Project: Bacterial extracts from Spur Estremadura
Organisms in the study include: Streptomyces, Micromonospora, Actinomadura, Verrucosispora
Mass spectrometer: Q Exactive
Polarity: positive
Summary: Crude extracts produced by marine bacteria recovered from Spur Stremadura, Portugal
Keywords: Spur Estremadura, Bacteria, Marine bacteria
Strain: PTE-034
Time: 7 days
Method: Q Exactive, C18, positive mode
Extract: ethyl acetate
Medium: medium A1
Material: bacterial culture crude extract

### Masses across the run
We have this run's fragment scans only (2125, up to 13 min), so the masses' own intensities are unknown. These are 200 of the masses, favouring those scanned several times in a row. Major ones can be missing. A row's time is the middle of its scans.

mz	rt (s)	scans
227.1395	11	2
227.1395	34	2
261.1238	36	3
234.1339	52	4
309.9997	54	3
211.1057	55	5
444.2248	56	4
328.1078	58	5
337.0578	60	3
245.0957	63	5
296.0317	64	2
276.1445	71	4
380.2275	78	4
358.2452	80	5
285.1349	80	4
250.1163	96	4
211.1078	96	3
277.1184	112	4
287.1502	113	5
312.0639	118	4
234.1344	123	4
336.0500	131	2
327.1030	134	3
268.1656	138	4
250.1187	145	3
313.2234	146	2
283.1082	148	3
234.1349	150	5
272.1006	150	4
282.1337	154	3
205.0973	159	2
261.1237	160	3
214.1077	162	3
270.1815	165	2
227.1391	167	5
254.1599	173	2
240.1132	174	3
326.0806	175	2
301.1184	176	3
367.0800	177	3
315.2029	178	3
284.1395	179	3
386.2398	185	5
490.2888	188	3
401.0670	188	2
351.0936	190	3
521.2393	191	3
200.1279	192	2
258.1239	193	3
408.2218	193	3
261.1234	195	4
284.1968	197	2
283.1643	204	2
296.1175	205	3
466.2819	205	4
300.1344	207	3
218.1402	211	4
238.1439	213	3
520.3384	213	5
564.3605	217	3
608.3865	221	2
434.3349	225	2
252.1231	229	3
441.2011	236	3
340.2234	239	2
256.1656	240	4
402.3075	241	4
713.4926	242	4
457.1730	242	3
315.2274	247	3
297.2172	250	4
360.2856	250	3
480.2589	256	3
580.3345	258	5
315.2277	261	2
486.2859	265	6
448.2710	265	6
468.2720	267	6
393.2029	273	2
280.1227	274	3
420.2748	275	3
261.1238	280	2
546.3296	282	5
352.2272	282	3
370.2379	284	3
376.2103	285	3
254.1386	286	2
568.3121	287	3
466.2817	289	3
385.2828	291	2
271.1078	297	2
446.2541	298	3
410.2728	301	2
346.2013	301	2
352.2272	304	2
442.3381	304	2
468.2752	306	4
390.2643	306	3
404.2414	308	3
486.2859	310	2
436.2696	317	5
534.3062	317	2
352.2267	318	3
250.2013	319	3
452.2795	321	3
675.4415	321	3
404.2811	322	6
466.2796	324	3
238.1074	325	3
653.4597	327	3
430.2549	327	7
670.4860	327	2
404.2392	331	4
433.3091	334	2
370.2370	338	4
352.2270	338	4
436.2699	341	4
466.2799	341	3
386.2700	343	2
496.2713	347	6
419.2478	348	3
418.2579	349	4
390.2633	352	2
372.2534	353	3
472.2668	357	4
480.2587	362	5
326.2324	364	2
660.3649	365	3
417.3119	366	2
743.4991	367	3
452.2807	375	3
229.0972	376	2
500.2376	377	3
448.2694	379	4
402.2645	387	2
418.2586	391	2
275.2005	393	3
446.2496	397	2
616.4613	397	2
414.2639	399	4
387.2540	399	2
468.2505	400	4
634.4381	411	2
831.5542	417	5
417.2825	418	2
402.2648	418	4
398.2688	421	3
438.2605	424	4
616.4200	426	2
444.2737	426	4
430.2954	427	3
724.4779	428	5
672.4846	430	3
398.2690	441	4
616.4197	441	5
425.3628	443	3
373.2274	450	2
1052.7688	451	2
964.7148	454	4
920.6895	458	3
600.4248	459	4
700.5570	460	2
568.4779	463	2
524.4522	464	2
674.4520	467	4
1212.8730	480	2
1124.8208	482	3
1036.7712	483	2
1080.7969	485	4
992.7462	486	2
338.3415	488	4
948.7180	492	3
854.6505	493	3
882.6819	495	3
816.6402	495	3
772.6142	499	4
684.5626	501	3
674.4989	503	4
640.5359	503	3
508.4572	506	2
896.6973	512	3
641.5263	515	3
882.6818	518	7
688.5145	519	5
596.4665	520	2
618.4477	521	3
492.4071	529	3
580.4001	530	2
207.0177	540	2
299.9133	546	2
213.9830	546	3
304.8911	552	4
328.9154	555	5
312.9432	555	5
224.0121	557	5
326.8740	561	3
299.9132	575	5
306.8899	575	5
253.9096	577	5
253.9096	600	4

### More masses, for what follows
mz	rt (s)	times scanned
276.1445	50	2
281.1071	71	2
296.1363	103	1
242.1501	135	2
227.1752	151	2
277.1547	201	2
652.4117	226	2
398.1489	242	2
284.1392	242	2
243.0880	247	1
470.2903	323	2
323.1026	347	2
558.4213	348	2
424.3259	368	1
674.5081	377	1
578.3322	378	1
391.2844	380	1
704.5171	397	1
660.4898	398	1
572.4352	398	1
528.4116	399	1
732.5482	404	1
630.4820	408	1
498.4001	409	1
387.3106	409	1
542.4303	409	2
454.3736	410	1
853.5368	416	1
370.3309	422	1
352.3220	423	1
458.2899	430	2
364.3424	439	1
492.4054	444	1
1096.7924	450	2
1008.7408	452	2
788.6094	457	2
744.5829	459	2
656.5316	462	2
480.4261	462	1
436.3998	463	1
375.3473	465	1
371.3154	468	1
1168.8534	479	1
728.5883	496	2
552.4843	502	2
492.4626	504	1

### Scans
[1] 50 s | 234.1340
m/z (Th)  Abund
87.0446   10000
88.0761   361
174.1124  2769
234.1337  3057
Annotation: Tentatively 2-[2-acetyloxyethyl(2-hydroxyethyl)amino]ethyl acetate, CC(=O)OCCN(CCO)CCOC(C)=O (C10H19NO5, [M+H]+). Class: Carboxylic acids and derivatives.
Candidates for C10H19NO5 [M+H]+, with the chance of each:
- 2-[2-acetyloxyethyl(2-hydroxyethyl)amino]ethyl acetate, CC(=O)OCCN(CCO)CCOC(C)=O 64%
- none of these 36%
Peak assignments:
- m/z 234.1337 C10H20NO5+ precursor
- m/z 174.1124 C8H16NO3+ (C2H4O2 lost)
- m/z 87.0446 C4H7O2+

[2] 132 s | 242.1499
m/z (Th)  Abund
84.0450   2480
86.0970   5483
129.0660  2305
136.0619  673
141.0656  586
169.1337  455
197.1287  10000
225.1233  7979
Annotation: [M+H]+ of C11H19N3O3; a weak lead is CC(C)CC1NC(=O)C(CCC(N)=O)NC1=O or something close to it. Class: Carboxylic acids and derivatives.
Peak assignments:
- m/z 225.1233 C11H17N2O3+ (NH3 lost)
- m/z 197.1287 C10H17N2O2+ (CH3NO lost)
- m/z 169.1337 C9H17N2O+ (C2H3NO2 lost)
- m/z 141.0656 C6H9N2O2+
- m/z 129.0660 C5H9N2O2+
- m/z 86.0970 C5H12N+
- m/z 84.0450 C4H6NO+

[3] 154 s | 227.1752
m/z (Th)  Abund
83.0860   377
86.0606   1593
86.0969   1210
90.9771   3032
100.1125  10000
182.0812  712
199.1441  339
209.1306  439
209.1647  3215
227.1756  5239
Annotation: Tentatively 1,8-diazacyclotetradecane-2,7-dione, O=C1CCCCC(=O)NCCCCCCN1 (C12H22N2O2, [M+H]+).
Candidates for C12H22N2O2 [M+H]+, with the chance of each:
- 1,8-diazacyclotetradecane-2,7-dione, O=C1CCCCC(=O)NCCCCCCN1 62%
- none of these 38%
Peak assignments:
- m/z 227.1756 C12H23N2O2+ precursor
- m/z 209.1647 C12H21N2O+ (H2O lost)
- m/z 100.1125 C6H14N+
- m/z 86.0969 C5H12N+
- m/z 86.0606 C4H8NO+

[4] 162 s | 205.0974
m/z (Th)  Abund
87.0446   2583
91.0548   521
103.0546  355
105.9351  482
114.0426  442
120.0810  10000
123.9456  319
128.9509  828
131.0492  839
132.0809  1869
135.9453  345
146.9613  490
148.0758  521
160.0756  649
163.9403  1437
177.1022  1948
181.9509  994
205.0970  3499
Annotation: [M+H]+ of C11H12N2O2; a weak lead is O=C1CNC(=O)C(Cc2ccccc2)N1 or something close to it. Class: Carboxylic acids and derivatives.
Peak assignments:
- m/z 205.0970 C11H13N2O2+ precursor
- m/z 177.1022 C10H13N2O+ (CO lost)
- m/z 160.0756 C10H10NO+ (CH3NO lost)
- m/z 148.0758 C9H10NO+ (C2H3NO lost)
- m/z 132.0809 C9H10N+ (C2H3NO2 lost)
- m/z 131.0492 C9H7O+ (C2H6N2O lost)
- m/z 120.0810 C8H10N+ (C3H3NO2 lost)
- m/z 91.0548 C7H7+
- m/z 87.0446 C4H7O2+

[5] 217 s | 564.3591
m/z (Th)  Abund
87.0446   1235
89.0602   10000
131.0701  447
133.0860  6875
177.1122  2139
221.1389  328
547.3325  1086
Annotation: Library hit: dodecaethylene glycol; C24H50O13; [M+NH4]+; OCCOCCOCCOCCOCCOCCOCCOCCOCCOCCOCCOCCO. Belongs to Organic oxygen compounds > Organooxygen compounds.
Peak assignments:
- m/z 547.3325 C24H51O13+ (NH3 lost)
- m/z 221.1389 C10H21O5+ (piece *CCOCCOCCOCCOCCO)
- m/z 177.1122 C8H17O4+ (piece *CCOCCOCCOCCO)
- m/z 133.0860 C6H13O3+ (piece *CCOCCOCCO)
- m/z 131.0701 C6H11O3+
- m/z 89.0602 C4H9O2+ (piece *CCOCCO)
- m/z 87.0446 C4H7O2+

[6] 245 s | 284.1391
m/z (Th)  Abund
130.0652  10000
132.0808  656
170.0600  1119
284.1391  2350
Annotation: Neutral formula C16H17N3O2 ([M+H]+); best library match cyclo(L-Trp-L-Pro), SMILES c1(CC2NC(=O)C3CCCN3C2=O)c[nH]c2ccccc12. Compound class: Carboxylic acids and derivatives.
Peak assignments:
- m/z 284.1391 C16H18N3O2+ precursor
- m/z 170.0600 C11H8NO+
- m/z 132.0808 C9H10N+ (piece *Cc1c[nH]c2ccccc12)
- m/z 130.0652 C9H8N+ indolylmethyl (quinolinium)

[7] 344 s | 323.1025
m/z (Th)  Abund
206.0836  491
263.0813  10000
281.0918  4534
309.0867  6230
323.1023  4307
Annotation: Tentatively COC(=O)c1cc2c([nH]c3ccccc32)c(-c2ccc(CO)o2)n1 (C18H14N2O4, [M+H]+).
Candidates for C18H14N2O4 [M+H]+, with the chance of each:
- COC(=O)c1cc2c([nH]c3ccccc32)c(-c2ccc(CO)o2)n1 64%
- none of these 36%
Peak assignments:
- m/z 323.1023 C18H15N2O4+ precursor
- m/z 309.0867 C17H13N2O4+ (CH2 lost)
- m/z 281.0918 C16H13N2O3+ (C2H2O lost)
- m/z 263.0813 C16H11N2O2+ (C2H4O2 lost)

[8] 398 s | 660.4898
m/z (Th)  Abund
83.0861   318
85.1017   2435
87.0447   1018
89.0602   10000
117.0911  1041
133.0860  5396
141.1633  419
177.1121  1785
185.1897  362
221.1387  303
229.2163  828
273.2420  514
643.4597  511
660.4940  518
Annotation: [M+NH4]+ of C32H66O12; a weak lead is CCCCCCCCCCOCCOCCOCCOCCOCCOCCOCCOCCOCCOCCOCCO or something close to it. Class: Organooxygen compounds.
Peak assignments:
- m/z 660.4940 C32H70NO12+ precursor
- m/z 643.4597 C32H67O12+ (NH3 lost)
- m/z 273.2420 C16H33O3+
- m/z 229.2163 C14H29O2+
- m/z 177.1121 C8H17O4+
- m/z 141.1633 C10H21+
- m/z 133.0860 C6H13O3+
- m/z 117.0911 C6H13O2+
- m/z 89.0602 C4H9O2+
- m/z 87.0447 C4H7O2+
- m/z 85.1017 C6H13+

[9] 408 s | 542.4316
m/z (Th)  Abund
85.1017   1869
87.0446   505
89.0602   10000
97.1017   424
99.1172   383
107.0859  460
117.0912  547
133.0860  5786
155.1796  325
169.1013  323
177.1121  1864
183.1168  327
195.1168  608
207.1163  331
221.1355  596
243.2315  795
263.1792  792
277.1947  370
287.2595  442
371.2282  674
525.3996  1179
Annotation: [M+NH4]+ of C27H56O9; a weak lead is CCCCCCCCCCCOCCOCCOCCOCCOCCOCCOCCOCCO or something close to it. Class: Organooxygen compounds.
Peak assignments:
- m/z 525.3996 C27H57O9+ (NH3 lost)
- m/z 371.2282 C16H35O9+
- m/z 287.2595 C17H35O3+
- m/z 263.1792 C20H23+
- m/z 243.2315 C15H31O2+
- m/z 195.1168 C15H15+
- m/z 177.1121 C8H17O4+
- m/z 133.0860 C6H13O3+
- m/z 117.0912 C6H13O2+
- m/z 107.0859 C8H11+
- m/z 97.1017 C7H13+
- m/z 89.0602 C4H9O2+
- m/z 87.0446 C4H7O2+
- m/z 85.1017 C6H13+

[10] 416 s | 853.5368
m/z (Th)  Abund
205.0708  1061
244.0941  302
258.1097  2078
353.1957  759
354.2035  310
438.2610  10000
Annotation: Tentatively Piericidin-A1-CD, CC=C(C)C(O)C(C)C=C(C)C=CCC(C)=CCc1[nH]c(OC)c(OC)c(=O)c1C (C25H37NO4, [2M+Na]+). Class: Prenol lipids. This ion alone may not settle the call.
Peak assignments:
- m/z 438.2610 C25H37NNaO4+
- m/z 258.1097 C13H17NNaO3+
- m/z 205.0708 C8H13O6+

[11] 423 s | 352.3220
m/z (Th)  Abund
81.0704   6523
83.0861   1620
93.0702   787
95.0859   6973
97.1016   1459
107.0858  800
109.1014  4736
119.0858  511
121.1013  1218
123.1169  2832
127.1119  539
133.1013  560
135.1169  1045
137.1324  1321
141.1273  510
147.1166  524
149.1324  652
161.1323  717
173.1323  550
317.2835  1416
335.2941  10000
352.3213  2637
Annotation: Tentatively the lipid FA 22:3 (C22H38O2, [M+NH4]+).
Peak assignments:
- m/z 352.3213 C22H42NO2+ precursor
- m/z 335.2941 C22H39O2+ (NH3 lost)
- m/z 317.2835 C22H37O+ (H2O + NH3 lost)
- m/z 173.1323 C13H17+
- m/z 161.1323 C12H17+
- m/z 149.1324 C11H17+
- m/z 147.1166 C11H15+
- m/z 141.1273 C9H17O+
- m/z 137.1324 C10H17+
- m/z 135.1169 C10H15+
- m/z 133.1013 C10H13+
- m/z 127.1119 C8H15O+
- m/z 123.1169 C9H15+
- m/z 121.1013 C9H13+
- m/z 119.0858 C9H11+
- m/z 109.1014 C8H13+
- m/z 107.0858 C8H11+
- m/z 97.1016 C7H13+
- m/z 95.0859 C7H11+
- m/z 93.0702 C7H9+
- m/z 83.0861 C6H11+
- m/z 81.0704 C6H9+

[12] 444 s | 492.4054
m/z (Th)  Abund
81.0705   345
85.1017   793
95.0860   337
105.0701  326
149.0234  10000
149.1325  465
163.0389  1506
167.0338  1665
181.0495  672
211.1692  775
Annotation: [M+NH4]+ of C30H50O4; probably Diundecyl phthalate, CCCCCCCCCCCOC(=O)c1ccccc1C(=O)OCCCCCCCCCCC or a near isomer. Class: Benzene and substituted derivatives.
Peak assignments:
- m/z 211.1692 C13H23O2+
- m/z 181.0495 C9H9O4+
- m/z 167.0338 C8H7O4+
- m/z 163.0389 C9H7O3+
- m/z 149.1325 C11H17+
- m/z 149.0234 C8H5O3+
- m/z 85.1017 C6H13+

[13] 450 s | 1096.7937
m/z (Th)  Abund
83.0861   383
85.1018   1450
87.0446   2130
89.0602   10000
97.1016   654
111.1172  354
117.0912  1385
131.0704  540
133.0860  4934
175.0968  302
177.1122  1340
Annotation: [M+NH4]+ of C54H110O20; a weak lead is CCCCCCCCCCCCCCCCOCCOCCOCCOCCOCCOCCOCCOCCOCCOCCOCCOCCOCCOCCOCCOCCOCCOCCOCCO or something close to it.
Candidates for C54H110O20 [M+NH4]+, with the chance of each:
- CCCCCCCCCCCCCCCCOCCOCCOCCOCCOCCOCCOCCOCCOCCOCCOCCOCCOCCOCCOCCOCCOCCOCCOCCO 36%
- none of these 64%
Peak assignments:
- m/z 177.1122 C8H17O4+
- m/z 133.0860 C6H13O3+
- m/z 131.0704 C6H11O3+
- m/z 117.0912 C6H13O2+
- m/z 97.1016 C7H13+
- m/z 89.0602 C4H9O2+
- m/z 87.0446 C4H7O2+
- m/z 85.1018 C6H13+

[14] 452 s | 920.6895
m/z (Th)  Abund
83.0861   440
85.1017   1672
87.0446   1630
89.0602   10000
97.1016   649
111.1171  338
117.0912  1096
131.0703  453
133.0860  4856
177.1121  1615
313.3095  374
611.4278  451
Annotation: [M+NH4]+ of C46H94O16; a weak lead is CCCCCCCCCCCCCCCCOCCOCCOCCOCCOCCOCCOCCOCCOCCOCCOCCOCCOCCOCCOCCO or something close to it. Class: Organooxygen compounds.
Candidates for C46H94O16 [M+NH4]+, with the chance of each:
- CCCCCCCCCCCCCCCCOCCOCCOCCOCCOCCOCCOCCOCCOCCOCCOCCOCCOCCOCCOCCO 37%
- none of these 63%
Peak assignments:
- m/z 177.1121 C8H17O4+
- m/z 133.0860 C6H13O3+
- m/z 131.0703 C6H11O3+
- m/z 117.0912 C6H13O2+
- m/z 97.1016 C7H13+
- m/z 89.0602 C4H9O2+
- m/z 87.0446 C4H7O2+
- m/z 85.1017 C6H13+
- m/z 83.0861 C6H11+

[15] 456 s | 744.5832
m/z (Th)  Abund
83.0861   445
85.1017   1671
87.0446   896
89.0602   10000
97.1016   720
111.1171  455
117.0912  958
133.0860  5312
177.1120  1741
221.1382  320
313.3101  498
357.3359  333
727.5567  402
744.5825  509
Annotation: [M+NH4]+ of C38H78O12; a weak lead is CCCCCCCCCCCCCCCCOCCOCCOCCOCCOCCOCCOCCOCCOCCOCCOCCO or something close to it. Class: Organooxygen compounds.
Peak assignments:
- m/z 744.5825 C38H82NO12+ precursor
- m/z 727.5567 C38H79O12+ (NH3 lost)
- m/z 313.3101 C20H41O2+
- m/z 177.1120 C8H17O4+
- m/z 133.0860 C6H13O3+
- m/z 117.0912 C6H13O2+
- m/z 111.1171 C8H15+
- m/z 97.1016 C7H13+
- m/z 89.0602 C4H9O2+
- m/z 87.0446 C4H7O2+
- m/z 85.1017 C6H13+
- m/z 83.0861 C6H11+

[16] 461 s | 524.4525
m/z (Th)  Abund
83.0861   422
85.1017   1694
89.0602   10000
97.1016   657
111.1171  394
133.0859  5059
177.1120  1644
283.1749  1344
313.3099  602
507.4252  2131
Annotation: [M+NH4]+ of C28H58O7; a weak lead is CCCCCCCCCCCCCCCCOCCOCCOCCOCCOCCOCCO or something close to it. Class: Organooxygen compounds.
Peak assignments:
- m/z 507.4252 C28H59O7+ (NH3 lost)
- m/z 283.1749 C12H27O7+
- m/z 97.1016 C7H13+
- m/z 85.1017 C6H13+
- m/z 83.0861 C6H11+

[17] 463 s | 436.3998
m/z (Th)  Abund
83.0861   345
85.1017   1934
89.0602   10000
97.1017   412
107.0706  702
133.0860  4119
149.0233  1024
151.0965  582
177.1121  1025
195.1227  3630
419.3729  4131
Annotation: [M+NH4]+ of C24H50O5; probably 2-[2-[2-(2-hexadecoxyethoxy)ethoxy]ethoxy]ethanol, CCCCCCCCCCCCCCCCOCCOCCOCCOCCO or a near isomer. Class: Organooxygen compounds.
Peak assignments:
- m/z 419.3729 C24H51O5+ (NH3 lost)
- m/z 195.1227 C8H19O5+
- m/z 151.0965 C6H15O4+
- m/z 107.0706 C4H11O3+
- m/z 97.1017 C7H13+
- m/z 85.1017 C6H13+

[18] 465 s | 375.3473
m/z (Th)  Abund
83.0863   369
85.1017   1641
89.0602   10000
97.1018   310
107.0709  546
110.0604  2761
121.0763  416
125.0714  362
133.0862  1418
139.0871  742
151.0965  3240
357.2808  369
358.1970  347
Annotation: [M+H]+ of C22H46O4; a weak lead is 2-[2-(2-hexadecoxyethoxy)ethoxy]ethanol, CCCCCCCCCCCCCCCCOCCOCCOCCO or something close to it. Class: Organooxygen compounds.
Peak assignments:
- m/z 151.0965 C6H15O4+
- m/z 107.0709 C4H11O3+
- m/z 85.1017 C6H13+

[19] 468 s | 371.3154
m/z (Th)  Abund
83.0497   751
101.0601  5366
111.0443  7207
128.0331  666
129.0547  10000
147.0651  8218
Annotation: Neutral formula C22H42O4 ([M+H]+); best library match Di(2-ethylhexyl) adipate, SMILES CCCCC(CC)COC(=O)CCCCC(=O)OCC(CC)CCCC. Regioisomers cannot be ruled out by MS2. Compound class: Fatty Acyls.
Peak assignments:
- m/z 147.0651 C6H11O4+
- m/z 129.0547 C6H9O3+
- m/z 111.0443 C6H7O2+
- m/z 101.0601 C5H9O2+
- m/z 83.0497 C5H7O+

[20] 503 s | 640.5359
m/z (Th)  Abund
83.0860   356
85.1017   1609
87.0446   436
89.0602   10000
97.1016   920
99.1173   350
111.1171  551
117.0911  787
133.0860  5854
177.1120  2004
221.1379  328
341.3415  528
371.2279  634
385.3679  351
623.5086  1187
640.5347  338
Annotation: [M+NH4]+ of C34H70O9; a weak lead is CCCCCCCCCCCCCCCCCCOCCOCCOCCOCCOCCOCCOCCOCCO or something close to it. Class: Organooxygen compounds.
Peak assignments:
- m/z 640.5347 C34H74NO9+ precursor
- m/z 623.5086 C34H71O9+ (NH3 lost)
- m/z 371.2279 C16H35O9+
- m/z 341.3415 C22H45O2+
- m/z 117.0911 C6H13O2+
- m/z 111.1171 C8H15+
- m/z 97.1016 C7H13+
- m/z 87.0446 C4H7O2+
- m/z 85.1017 C6H13+

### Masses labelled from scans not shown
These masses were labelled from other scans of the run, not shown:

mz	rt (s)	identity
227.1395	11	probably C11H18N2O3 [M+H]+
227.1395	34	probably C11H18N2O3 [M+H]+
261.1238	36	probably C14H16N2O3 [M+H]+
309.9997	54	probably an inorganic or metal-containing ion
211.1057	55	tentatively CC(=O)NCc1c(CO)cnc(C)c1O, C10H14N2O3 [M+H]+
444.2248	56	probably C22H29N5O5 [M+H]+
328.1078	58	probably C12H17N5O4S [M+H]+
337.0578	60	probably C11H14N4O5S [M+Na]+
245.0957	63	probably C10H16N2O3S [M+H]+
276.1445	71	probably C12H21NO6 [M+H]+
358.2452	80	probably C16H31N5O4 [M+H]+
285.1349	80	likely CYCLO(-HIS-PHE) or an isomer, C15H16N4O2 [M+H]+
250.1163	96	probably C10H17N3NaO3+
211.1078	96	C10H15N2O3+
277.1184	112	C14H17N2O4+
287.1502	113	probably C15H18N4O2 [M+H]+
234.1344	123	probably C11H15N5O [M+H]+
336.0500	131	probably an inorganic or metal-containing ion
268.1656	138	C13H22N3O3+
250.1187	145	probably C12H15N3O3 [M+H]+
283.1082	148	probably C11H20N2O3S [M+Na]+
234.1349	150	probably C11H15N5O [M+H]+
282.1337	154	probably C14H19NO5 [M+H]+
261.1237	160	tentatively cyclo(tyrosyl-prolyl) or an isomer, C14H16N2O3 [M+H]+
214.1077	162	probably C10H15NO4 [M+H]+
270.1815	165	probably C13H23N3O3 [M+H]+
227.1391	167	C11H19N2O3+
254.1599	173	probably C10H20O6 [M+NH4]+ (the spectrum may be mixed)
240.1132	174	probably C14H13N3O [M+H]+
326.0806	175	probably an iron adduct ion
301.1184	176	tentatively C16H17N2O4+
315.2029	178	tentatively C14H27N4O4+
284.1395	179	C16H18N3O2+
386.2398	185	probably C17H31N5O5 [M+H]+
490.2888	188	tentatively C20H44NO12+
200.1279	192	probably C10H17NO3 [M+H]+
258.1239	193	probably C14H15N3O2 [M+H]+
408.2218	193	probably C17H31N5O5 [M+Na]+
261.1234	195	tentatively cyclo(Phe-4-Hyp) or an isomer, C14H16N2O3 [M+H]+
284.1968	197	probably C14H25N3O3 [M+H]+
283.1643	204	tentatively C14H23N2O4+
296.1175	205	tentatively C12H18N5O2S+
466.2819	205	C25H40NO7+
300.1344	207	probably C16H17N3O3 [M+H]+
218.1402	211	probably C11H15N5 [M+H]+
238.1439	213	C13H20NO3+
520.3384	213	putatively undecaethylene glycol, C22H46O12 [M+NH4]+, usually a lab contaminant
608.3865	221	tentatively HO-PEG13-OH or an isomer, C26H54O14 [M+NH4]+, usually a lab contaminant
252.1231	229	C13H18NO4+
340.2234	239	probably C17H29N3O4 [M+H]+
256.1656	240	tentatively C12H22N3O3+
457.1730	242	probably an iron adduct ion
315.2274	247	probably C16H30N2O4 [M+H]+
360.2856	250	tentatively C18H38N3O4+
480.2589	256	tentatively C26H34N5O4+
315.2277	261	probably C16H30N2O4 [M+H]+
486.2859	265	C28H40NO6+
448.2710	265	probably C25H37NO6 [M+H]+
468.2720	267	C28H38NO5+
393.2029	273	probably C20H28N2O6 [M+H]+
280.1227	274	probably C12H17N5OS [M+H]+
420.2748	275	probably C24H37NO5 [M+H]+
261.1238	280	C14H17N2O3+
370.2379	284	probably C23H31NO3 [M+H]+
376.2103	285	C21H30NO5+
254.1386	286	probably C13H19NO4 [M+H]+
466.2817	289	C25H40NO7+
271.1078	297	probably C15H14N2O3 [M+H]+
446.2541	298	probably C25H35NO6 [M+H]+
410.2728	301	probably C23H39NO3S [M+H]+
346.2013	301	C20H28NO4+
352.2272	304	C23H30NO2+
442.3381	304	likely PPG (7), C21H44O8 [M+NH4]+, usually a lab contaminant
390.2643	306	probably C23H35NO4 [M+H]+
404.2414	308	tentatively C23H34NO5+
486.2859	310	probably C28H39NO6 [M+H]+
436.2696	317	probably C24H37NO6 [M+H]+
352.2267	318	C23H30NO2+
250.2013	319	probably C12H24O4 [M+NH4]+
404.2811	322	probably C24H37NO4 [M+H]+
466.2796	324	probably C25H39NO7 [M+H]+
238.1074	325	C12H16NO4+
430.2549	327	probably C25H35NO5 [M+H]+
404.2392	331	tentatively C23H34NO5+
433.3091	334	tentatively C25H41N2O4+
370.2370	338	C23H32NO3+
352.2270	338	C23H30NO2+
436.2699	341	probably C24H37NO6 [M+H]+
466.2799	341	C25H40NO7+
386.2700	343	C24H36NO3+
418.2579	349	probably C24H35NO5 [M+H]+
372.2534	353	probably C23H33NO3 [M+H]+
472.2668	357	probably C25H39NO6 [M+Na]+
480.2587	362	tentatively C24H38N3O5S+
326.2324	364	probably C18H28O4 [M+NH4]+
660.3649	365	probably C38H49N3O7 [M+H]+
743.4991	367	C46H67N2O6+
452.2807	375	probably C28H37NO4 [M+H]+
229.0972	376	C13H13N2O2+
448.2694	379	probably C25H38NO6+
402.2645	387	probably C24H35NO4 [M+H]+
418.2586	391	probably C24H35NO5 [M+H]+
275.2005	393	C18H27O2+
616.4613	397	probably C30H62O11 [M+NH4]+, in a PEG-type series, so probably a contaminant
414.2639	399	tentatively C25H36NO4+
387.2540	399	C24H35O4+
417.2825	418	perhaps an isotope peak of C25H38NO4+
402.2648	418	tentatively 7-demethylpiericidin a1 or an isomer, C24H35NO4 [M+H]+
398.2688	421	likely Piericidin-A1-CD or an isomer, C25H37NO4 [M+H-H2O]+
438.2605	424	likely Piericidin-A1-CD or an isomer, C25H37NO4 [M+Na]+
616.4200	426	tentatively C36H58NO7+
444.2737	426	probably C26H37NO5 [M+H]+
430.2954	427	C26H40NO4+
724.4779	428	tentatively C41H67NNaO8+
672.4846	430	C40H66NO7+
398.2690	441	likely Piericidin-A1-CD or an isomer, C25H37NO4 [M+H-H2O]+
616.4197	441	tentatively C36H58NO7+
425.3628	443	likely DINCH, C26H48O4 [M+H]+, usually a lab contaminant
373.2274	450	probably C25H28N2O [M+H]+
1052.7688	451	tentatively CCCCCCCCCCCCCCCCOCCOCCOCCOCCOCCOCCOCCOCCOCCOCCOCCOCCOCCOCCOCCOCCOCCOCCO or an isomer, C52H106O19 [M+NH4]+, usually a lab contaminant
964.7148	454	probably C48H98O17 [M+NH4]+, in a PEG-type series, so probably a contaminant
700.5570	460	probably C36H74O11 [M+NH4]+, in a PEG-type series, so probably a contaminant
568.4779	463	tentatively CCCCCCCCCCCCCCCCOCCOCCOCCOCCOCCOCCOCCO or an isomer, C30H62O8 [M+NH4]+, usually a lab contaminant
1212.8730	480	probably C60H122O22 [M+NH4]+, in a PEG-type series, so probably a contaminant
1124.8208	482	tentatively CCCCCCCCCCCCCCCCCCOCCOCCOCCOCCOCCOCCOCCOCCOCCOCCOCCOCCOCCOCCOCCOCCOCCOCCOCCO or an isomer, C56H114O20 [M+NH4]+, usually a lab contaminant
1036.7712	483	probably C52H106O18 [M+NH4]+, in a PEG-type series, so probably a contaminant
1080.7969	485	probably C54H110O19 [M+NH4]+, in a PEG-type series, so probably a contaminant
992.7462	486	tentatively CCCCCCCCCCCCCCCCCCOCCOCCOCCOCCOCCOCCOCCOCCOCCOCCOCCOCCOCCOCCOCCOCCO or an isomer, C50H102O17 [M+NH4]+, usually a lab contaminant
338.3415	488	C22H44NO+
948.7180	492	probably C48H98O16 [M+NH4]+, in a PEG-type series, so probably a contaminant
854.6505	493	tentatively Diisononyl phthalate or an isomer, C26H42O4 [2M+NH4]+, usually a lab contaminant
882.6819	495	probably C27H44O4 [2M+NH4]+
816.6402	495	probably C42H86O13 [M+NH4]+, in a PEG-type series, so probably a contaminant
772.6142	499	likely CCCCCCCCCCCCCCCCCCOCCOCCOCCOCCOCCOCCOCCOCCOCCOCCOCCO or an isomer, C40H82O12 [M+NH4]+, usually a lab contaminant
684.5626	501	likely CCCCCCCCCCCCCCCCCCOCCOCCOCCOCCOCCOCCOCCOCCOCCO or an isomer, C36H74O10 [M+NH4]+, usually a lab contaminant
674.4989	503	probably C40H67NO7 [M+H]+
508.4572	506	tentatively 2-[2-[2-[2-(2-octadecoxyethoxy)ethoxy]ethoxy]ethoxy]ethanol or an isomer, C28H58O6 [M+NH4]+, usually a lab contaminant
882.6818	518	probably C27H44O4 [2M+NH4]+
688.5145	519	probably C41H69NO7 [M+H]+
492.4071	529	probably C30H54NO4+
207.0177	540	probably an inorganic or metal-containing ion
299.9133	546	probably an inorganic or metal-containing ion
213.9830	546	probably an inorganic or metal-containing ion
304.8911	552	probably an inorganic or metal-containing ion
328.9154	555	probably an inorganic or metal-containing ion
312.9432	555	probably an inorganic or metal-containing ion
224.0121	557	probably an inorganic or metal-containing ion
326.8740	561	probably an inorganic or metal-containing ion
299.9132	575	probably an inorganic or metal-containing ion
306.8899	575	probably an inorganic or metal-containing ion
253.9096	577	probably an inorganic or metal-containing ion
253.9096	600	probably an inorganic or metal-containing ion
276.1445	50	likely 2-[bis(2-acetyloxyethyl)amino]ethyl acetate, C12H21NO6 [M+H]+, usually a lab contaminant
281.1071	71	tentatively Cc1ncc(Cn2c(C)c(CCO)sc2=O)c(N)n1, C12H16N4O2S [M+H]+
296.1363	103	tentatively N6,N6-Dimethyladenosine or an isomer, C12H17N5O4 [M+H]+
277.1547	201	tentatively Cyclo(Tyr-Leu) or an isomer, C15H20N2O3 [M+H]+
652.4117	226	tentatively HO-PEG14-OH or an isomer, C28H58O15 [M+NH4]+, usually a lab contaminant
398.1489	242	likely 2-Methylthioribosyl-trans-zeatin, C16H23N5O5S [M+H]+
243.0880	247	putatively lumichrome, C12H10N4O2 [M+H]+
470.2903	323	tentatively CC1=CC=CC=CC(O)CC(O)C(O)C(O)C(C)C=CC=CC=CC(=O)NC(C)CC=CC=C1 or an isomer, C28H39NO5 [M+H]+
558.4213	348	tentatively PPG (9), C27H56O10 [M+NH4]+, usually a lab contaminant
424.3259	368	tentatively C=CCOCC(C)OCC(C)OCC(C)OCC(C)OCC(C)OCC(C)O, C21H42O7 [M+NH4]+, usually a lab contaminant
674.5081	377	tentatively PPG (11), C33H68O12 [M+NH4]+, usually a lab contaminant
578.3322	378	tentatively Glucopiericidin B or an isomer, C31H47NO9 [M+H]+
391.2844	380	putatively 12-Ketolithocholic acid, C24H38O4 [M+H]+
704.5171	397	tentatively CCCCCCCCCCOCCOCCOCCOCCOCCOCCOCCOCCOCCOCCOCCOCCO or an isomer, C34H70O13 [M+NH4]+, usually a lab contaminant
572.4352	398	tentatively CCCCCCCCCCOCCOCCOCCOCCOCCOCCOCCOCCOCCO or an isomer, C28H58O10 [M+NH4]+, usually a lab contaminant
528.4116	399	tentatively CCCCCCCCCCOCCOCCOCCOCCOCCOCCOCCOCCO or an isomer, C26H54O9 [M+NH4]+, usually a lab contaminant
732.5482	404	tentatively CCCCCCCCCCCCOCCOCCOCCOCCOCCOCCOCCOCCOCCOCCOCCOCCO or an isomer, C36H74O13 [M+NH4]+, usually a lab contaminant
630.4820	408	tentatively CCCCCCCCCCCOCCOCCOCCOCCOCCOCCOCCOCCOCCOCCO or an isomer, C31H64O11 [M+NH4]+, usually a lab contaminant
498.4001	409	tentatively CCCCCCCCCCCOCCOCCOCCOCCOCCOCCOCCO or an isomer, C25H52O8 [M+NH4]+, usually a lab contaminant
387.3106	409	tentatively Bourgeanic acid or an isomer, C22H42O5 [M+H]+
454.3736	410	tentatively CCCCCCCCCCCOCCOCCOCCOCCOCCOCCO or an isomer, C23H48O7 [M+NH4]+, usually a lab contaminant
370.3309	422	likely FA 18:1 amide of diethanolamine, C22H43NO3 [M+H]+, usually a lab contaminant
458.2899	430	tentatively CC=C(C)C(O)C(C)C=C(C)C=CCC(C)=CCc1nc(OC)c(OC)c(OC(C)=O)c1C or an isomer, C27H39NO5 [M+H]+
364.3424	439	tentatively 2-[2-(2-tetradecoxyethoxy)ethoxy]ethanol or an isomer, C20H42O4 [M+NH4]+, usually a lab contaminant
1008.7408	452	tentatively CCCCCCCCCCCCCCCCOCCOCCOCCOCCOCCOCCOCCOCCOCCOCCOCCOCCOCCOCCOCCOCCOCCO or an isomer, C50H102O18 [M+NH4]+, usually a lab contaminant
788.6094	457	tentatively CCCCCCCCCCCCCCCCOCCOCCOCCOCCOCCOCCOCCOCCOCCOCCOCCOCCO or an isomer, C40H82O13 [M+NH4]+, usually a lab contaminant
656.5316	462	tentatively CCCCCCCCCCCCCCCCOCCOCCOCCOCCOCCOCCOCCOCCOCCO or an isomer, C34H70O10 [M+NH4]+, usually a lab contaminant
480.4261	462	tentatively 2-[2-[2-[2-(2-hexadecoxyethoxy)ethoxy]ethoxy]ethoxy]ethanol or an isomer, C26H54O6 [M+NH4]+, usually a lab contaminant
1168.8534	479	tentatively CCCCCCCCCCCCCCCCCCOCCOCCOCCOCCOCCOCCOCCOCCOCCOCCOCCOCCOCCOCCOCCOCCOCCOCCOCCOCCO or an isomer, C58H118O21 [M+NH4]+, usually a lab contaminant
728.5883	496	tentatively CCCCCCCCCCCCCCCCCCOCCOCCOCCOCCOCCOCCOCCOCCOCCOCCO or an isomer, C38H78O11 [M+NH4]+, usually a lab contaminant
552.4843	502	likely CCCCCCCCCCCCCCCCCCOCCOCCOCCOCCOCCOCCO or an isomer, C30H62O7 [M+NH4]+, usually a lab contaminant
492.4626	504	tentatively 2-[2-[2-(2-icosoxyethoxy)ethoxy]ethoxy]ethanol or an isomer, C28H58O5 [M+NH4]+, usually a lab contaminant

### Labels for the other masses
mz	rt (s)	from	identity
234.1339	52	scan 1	tentatively 2-[2-acetyloxyethyl(2-hydroxyethyl)amino]ethyl acetate, C10H19NO5 [M+H]+
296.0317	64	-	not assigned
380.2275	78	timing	probably [M+Na]+ of the molecule that gives 358.2452 (C16H31N5O4)
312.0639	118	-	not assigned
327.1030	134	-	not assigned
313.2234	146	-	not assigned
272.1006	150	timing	probably [M+Na]+ of the molecule that gives 250.1187 (C12H15N3O3)
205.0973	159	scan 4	tentatively O=C1CNC(=O)C(Cc2ccccc2)N1 or an isomer, C11H12N2O2 [M+H]+
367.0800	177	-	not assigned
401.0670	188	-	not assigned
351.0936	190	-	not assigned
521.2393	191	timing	probably [2M+H]+ of the molecule that gives 261.1234 (tentatively cyclo(Phe-4-Hyp) or an isomer)
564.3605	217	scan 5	putatively dodecaethylene glycol, C24H50O13 [M+NH4]+, usually a lab contaminant
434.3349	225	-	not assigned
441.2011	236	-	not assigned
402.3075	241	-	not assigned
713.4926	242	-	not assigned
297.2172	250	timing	probably [M+H-H2O]+ of the molecule that gives 315.2274 (C16H30N2O4)
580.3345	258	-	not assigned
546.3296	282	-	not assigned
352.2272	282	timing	probably [M+H-H2O]+ of the molecule that gives 370.2379 (C23H31NO3)
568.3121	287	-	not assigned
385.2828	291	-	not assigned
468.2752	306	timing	probably [M+H-H2O]+ of the molecule that gives 486.2859 (C28H39NO6)
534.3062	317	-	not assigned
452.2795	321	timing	probably [M+H-H2O]+ of the molecule that gives 470.2903 (C28H39NO5)
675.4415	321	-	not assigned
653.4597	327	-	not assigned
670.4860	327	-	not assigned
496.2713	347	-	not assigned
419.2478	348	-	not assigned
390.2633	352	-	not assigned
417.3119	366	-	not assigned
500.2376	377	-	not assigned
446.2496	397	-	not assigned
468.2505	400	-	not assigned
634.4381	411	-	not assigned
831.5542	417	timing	probably [2M+H]+ of the molecule that gives 398.2688 (likely Piericidin-A1-CD or an isomer)
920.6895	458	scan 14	tentatively CCCCCCCCCCCCCCCCOCCOCCOCCOCCOCCOCCOCCOCCOCCOCCOCCOCCOCCOCCOCCO or an isomer, C46H94O16 [M+NH4]+, usually a lab contaminant
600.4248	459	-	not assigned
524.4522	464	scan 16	tentatively CCCCCCCCCCCCCCCCOCCOCCOCCOCCOCCOCCO or an isomer, C28H58O7 [M+NH4]+, usually a lab contaminant
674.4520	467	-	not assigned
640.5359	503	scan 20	tentatively CCCCCCCCCCCCCCCCCCOCCOCCOCCOCCOCCOCCOCCOCCO or an isomer, C34H70O9 [M+NH4]+, usually a lab contaminant
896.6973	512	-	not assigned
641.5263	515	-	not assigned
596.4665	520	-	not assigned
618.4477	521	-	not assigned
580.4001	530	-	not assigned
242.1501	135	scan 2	tentatively CC(C)CC1NC(=O)C(CCC(N)=O)NC1=O or an isomer, C11H19N3O3 [M+H]+
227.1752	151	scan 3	tentatively 1,8-diazacyclotetradecane-2,7-dione, C12H22N2O2 [M+H]+, usually a lab contaminant
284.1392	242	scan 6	putatively cyclo(L-Trp-L-Pro), C16H17N3O2 [M+H]+
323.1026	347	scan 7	tentatively COC(=O)c1cc2c([nH]c3ccccc32)c(-c2ccc(CO)o2)n1, C18H14N2O4 [M+H]+
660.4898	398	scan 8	tentatively CCCCCCCCCCOCCOCCOCCOCCOCCOCCOCCOCCOCCOCCOCCO or an isomer, C32H66O12 [M+NH4]+, usually a lab contaminant
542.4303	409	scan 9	tentatively CCCCCCCCCCCOCCOCCOCCOCCOCCOCCOCCOCCO or an isomer, C27H56O9 [M+NH4]+, usually a lab contaminant
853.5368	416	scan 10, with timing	probably [2M+Na]+ of the molecule that gives 398.2688 (likely Piericidin-A1-CD or an isomer)
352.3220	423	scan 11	tentatively FA 22:3, C22H38O2 [M+NH4]+
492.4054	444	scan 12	likely Diundecyl phthalate or an isomer, C30H50O4 [M+NH4]+, usually a lab contaminant
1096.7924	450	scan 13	tentatively CCCCCCCCCCCCCCCCOCCOCCOCCOCCOCCOCCOCCOCCOCCOCCOCCOCCOCCOCCOCCOCCOCCOCCOCCO or an isomer, C54H110O20 [M+NH4]+, usually a lab contaminant
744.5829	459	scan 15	tentatively CCCCCCCCCCCCCCCCOCCOCCOCCOCCOCCOCCOCCOCCOCCOCCOCCO or an isomer, C38H78O12 [M+NH4]+, usually a lab contaminant
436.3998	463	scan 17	likely 2-[2-[2-(2-hexadecoxyethoxy)ethoxy]ethoxy]ethanol or an isomer, C24H50O5 [M+NH4]+, usually a lab contaminant
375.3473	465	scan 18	tentatively 2-[2-(2-hexadecoxyethoxy)ethoxy]ethanol or an isomer, C22H46O4 [M+H]+, usually a lab contaminant
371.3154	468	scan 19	putatively Di(2-ethylhexyl) adipate, C22H42O4 [M+H]+, usually a lab contaminant

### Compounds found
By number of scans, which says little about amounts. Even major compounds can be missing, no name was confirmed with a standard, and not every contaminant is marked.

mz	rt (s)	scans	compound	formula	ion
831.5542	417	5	likely Piericidin-A1-CD or an isomer	C25H37NO4	probably [2M+H]+
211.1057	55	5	tentatively CC(=O)NCc1c(CO)cnc(C)c1O	C10H14N2O3	[M+H]+
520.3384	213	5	putatively undecaethylene glycol, usually a lab contaminant	C22H46O12	[M+NH4]+
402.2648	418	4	tentatively 7-demethylpiericidin a1 or an isomer	C24H35NO4	[M+H]+
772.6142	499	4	likely CCCCCCCCCCCCCCCCCCOCCOCCOCCOCCOCCOCCOCCOCCOCCOCCOCCO or an isomer, usually a lab contaminant	C40H82O12	[M+NH4]+
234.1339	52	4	tentatively 2-[2-acetyloxyethyl(2-hydroxyethyl)amino]ethyl acetate	C10H19NO5	[M+H]+
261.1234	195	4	tentatively cyclo(Phe-4-Hyp) or an isomer	C14H16N2O3	[M+H]+
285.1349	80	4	likely CYCLO(-HIS-PHE) or an isomer	C15H16N4O2	[M+H]+
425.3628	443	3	likely DINCH, usually a lab contaminant	C26H48O4	[M+H]+
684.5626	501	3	likely CCCCCCCCCCCCCCCCCCOCCOCCOCCOCCOCCOCCOCCOCCOCCO or an isomer, usually a lab contaminant	C36H74O10	[M+NH4]+
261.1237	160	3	tentatively cyclo(tyrosyl-prolyl) or an isomer	C14H16N2O3	[M+H]+
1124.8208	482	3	tentatively CCCCCCCCCCCCCCCCCCOCCOCCOCCOCCOCCOCCOCCOCCOCCOCCOCCOCCOCCOCCOCCOCCOCCOCCOCCO or an isomer, usually a lab contaminant	C56H114O20	[M+NH4]+
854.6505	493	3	tentatively Diisononyl phthalate or an isomer, usually a lab contaminant	C26H42O4	[2M+NH4]+
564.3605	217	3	putatively dodecaethylene glycol, usually a lab contaminant	C24H50O13	[M+NH4]+
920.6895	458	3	tentatively CCCCCCCCCCCCCCCCOCCOCCOCCOCCOCCOCCOCCOCCOCCOCCOCCOCCOCCOCCOCCO or an isomer, usually a lab contaminant	C46H94O16	[M+NH4]+
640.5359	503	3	tentatively CCCCCCCCCCCCCCCCCCOCCOCCOCCOCCOCCOCCOCCOCCO or an isomer, usually a lab contaminant	C34H70O9	[M+NH4]+
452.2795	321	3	tentatively CC1=CC=CC=CC(O)CC(O)C(O)C(O)C(C)C=CC=CC=CC(=O)NC(C)CC=CC=C1 or an isomer	C28H39NO5	probably [M+H-H2O]+
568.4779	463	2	tentatively CCCCCCCCCCCCCCCCOCCOCCOCCOCCOCCOCCOCCO or an isomer, usually a lab contaminant	C30H62O8	[M+NH4]+
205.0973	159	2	tentatively O=C1CNC(=O)C(Cc2ccccc2)N1 or an isomer	C11H12N2O2	[M+H]+
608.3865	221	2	tentatively HO-PEG13-OH or an isomer, usually a lab contaminant	C26H54O14	[M+NH4]+
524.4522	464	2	tentatively CCCCCCCCCCCCCCCCOCCOCCOCCOCCOCCOCCO or an isomer, usually a lab contaminant	C28H58O7	[M+NH4]+
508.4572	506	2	tentatively 2-[2-[2-[2-(2-octadecoxyethoxy)ethoxy]ethoxy]ethoxy]ethanol or an isomer, usually a lab contaminant	C28H58O6	[M+NH4]+
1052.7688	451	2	tentatively CCCCCCCCCCCCCCCCOCCOCCOCCOCCOCCOCCOCCOCCOCCOCCOCCOCCOCCOCCOCCOCCOCCOCCO or an isomer, usually a lab contaminant	C52H106O19	[M+NH4]+
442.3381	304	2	likely PPG (7), usually a lab contaminant	C21H44O8	[M+NH4]+
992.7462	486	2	tentatively CCCCCCCCCCCCCCCCCCOCCOCCOCCOCCOCCOCCOCCOCCOCCOCCOCCOCCOCCOCCOCCOCCO or an isomer, usually a lab contaminant	C50H102O17	[M+NH4]+
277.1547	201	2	tentatively Cyclo(Tyr-Leu) or an isomer	C15H20N2O3	[M+H]+
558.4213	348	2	tentatively PPG (9), usually a lab contaminant	C27H56O10	[M+NH4]+
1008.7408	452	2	tentatively CCCCCCCCCCCCCCCCOCCOCCOCCOCCOCCOCCOCCOCCOCCOCCOCCOCCOCCOCCOCCOCCOCCO or an isomer, usually a lab contaminant	C50H102O18	[M+NH4]+
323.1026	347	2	tentatively COC(=O)c1cc2c([nH]c3ccccc32)c(-c2ccc(CO)o2)n1	C18H14N2O4	[M+H]+
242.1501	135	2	tentatively CC(C)CC1NC(=O)C(CCC(N)=O)NC1=O or an isomer	C11H19N3O3	[M+H]+
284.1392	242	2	putatively cyclo(L-Trp-L-Pro)	C16H17N3O2	[M+H]+
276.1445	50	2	likely 2-[bis(2-acetyloxyethyl)amino]ethyl acetate, usually a lab contaminant	C12H21NO6	[M+H]+
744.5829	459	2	tentatively CCCCCCCCCCCCCCCCOCCOCCOCCOCCOCCOCCOCCOCCOCCOCCOCCO or an isomer, usually a lab contaminant	C38H78O12	[M+NH4]+
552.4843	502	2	likely CCCCCCCCCCCCCCCCCCOCCOCCOCCOCCOCCOCCO or an isomer, usually a lab contaminant	C30H62O7	[M+NH4]+
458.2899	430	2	tentatively CC=C(C)C(O)C(C)C=C(C)C=CCC(C)=CCc1nc(OC)c(OC)c(OC(C)=O)c1C or an isomer	C27H39NO5	[M+H]+
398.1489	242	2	likely 2-Methylthioribosyl-trans-zeatin	C16H23N5O5S	[M+H]+
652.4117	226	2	tentatively HO-PEG14-OH or an isomer, usually a lab contaminant	C28H58O15	[M+NH4]+
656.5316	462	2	tentatively CCCCCCCCCCCCCCCCOCCOCCOCCOCCOCCOCCOCCOCCOCCO or an isomer, usually a lab contaminant	C34H70O10	[M+NH4]+
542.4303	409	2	tentatively CCCCCCCCCCCOCCOCCOCCOCCOCCOCCOCCOCCO or an isomer, usually a lab contaminant	C27H56O9	[M+NH4]+
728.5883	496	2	tentatively CCCCCCCCCCCCCCCCCCOCCOCCOCCOCCOCCOCCOCCOCCOCCOCCO or an isomer, usually a lab contaminant	C38H78O11	[M+NH4]+
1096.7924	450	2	tentatively CCCCCCCCCCCCCCCCOCCOCCOCCOCCOCCOCCOCCOCCOCCOCCOCCOCCOCCOCCOCCOCCOCCOCCOCCO or an isomer, usually a lab contaminant	C54H110O20	[M+NH4]+
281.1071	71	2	tentatively Cc1ncc(Cn2c(C)c(CCO)sc2=O)c(N)n1	C12H16N4O2S	[M+H]+
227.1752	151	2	tentatively 1,8-diazacyclotetradecane-2,7-dione, usually a lab contaminant	C12H22N2O2	[M+H]+
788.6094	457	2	tentatively CCCCCCCCCCCCCCCCOCCOCCOCCOCCOCCOCCOCCOCCOCCOCCOCCOCCO or an isomer, usually a lab contaminant	C40H82O13	[M+NH4]+
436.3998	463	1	likely 2-[2-[2-(2-hexadecoxyethoxy)ethoxy]ethoxy]ethanol or an isomer, usually a lab contaminant	C24H50O5	[M+NH4]+
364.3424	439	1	tentatively 2-[2-(2-tetradecoxyethoxy)ethoxy]ethanol or an isomer, usually a lab contaminant	C20H42O4	[M+NH4]+
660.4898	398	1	tentatively CCCCCCCCCCOCCOCCOCCOCCOCCOCCOCCOCCOCCOCCOCCO or an isomer, usually a lab contaminant	C32H66O12	[M+NH4]+
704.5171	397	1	tentatively CCCCCCCCCCOCCOCCOCCOCCOCCOCCOCCOCCOCCOCCOCCOCCO or an isomer, usually a lab contaminant	C34H70O13	[M+NH4]+
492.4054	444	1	likely Diundecyl phthalate or an isomer, usually a lab contaminant	C30H50O4	[M+NH4]+
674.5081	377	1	tentatively PPG (11), usually a lab contaminant	C33H68O12	[M+NH4]+
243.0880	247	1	putatively lumichrome	C12H10N4O2	[M+H]+
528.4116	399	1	tentatively CCCCCCCCCCOCCOCCOCCOCCOCCOCCOCCOCCO or an isomer, usually a lab contaminant	C26H54O9	[M+NH4]+
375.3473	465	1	tentatively 2-[2-(2-hexadecoxyethoxy)ethoxy]ethanol or an isomer, usually a lab contaminant	C22H46O4	[M+H]+
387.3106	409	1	tentatively Bourgeanic acid or an isomer	C22H42O5	[M+H]+
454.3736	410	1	tentatively CCCCCCCCCCCOCCOCCOCCOCCOCCOCCO or an isomer, usually a lab contaminant	C23H48O7	[M+NH4]+
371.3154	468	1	putatively Di(2-ethylhexyl) adipate, usually a lab contaminant	C22H42O4	[M+H]+
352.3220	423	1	tentatively FA 22:3	C22H38O2	[M+NH4]+
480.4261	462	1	tentatively 2-[2-[2-[2-(2-hexadecoxyethoxy)ethoxy]ethoxy]ethoxy]ethanol or an isomer, usually a lab contaminant	C26H54O6	[M+NH4]+
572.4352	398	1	tentatively CCCCCCCCCCOCCOCCOCCOCCOCCOCCOCCOCCOCCO or an isomer, usually a lab contaminant	C28H58O10	[M+NH4]+
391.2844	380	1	putatively 12-Ketolithocholic acid	C24H38O4	[M+H]+
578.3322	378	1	tentatively Glucopiericidin B or an isomer	C31H47NO9	[M+H]+
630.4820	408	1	tentatively CCCCCCCCCCCOCCOCCOCCOCCOCCOCCOCCOCCOCCOCCO or an isomer, usually a lab contaminant	C31H64O11	[M+NH4]+
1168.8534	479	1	tentatively CCCCCCCCCCCCCCCCCCOCCOCCOCCOCCOCCOCCOCCOCCOCCOCCOCCOCCOCCOCCOCCOCCOCCOCCOCCOCCO or an isomer, usually a lab contaminant	C58H118O21	[M+NH4]+
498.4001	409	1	tentatively CCCCCCCCCCCOCCOCCOCCOCCOCCOCCOCCO or an isomer, usually a lab contaminant	C25H52O8	[M+NH4]+
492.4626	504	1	tentatively 2-[2-[2-(2-icosoxyethoxy)ethoxy]ethoxy]ethanol or an isomer, usually a lab contaminant	C28H58O5	[M+NH4]+
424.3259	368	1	tentatively C=CCOCC(C)OCC(C)OCC(C)OCC(C)OCC(C)OCC(C)O, usually a lab contaminant	C21H42O7	[M+NH4]+
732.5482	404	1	tentatively CCCCCCCCCCCCOCCOCCOCCOCCOCCOCCOCCOCCOCCOCCOCCOCCO or an isomer, usually a lab contaminant	C36H74O13	[M+NH4]+
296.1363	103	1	tentatively N6,N6-Dimethyladenosine or an isomer	C12H17N5O4	[M+H]+
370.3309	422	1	likely FA 18:1 amide of diethanolamine, usually a lab contaminant	C22H43NO3	[M+H]+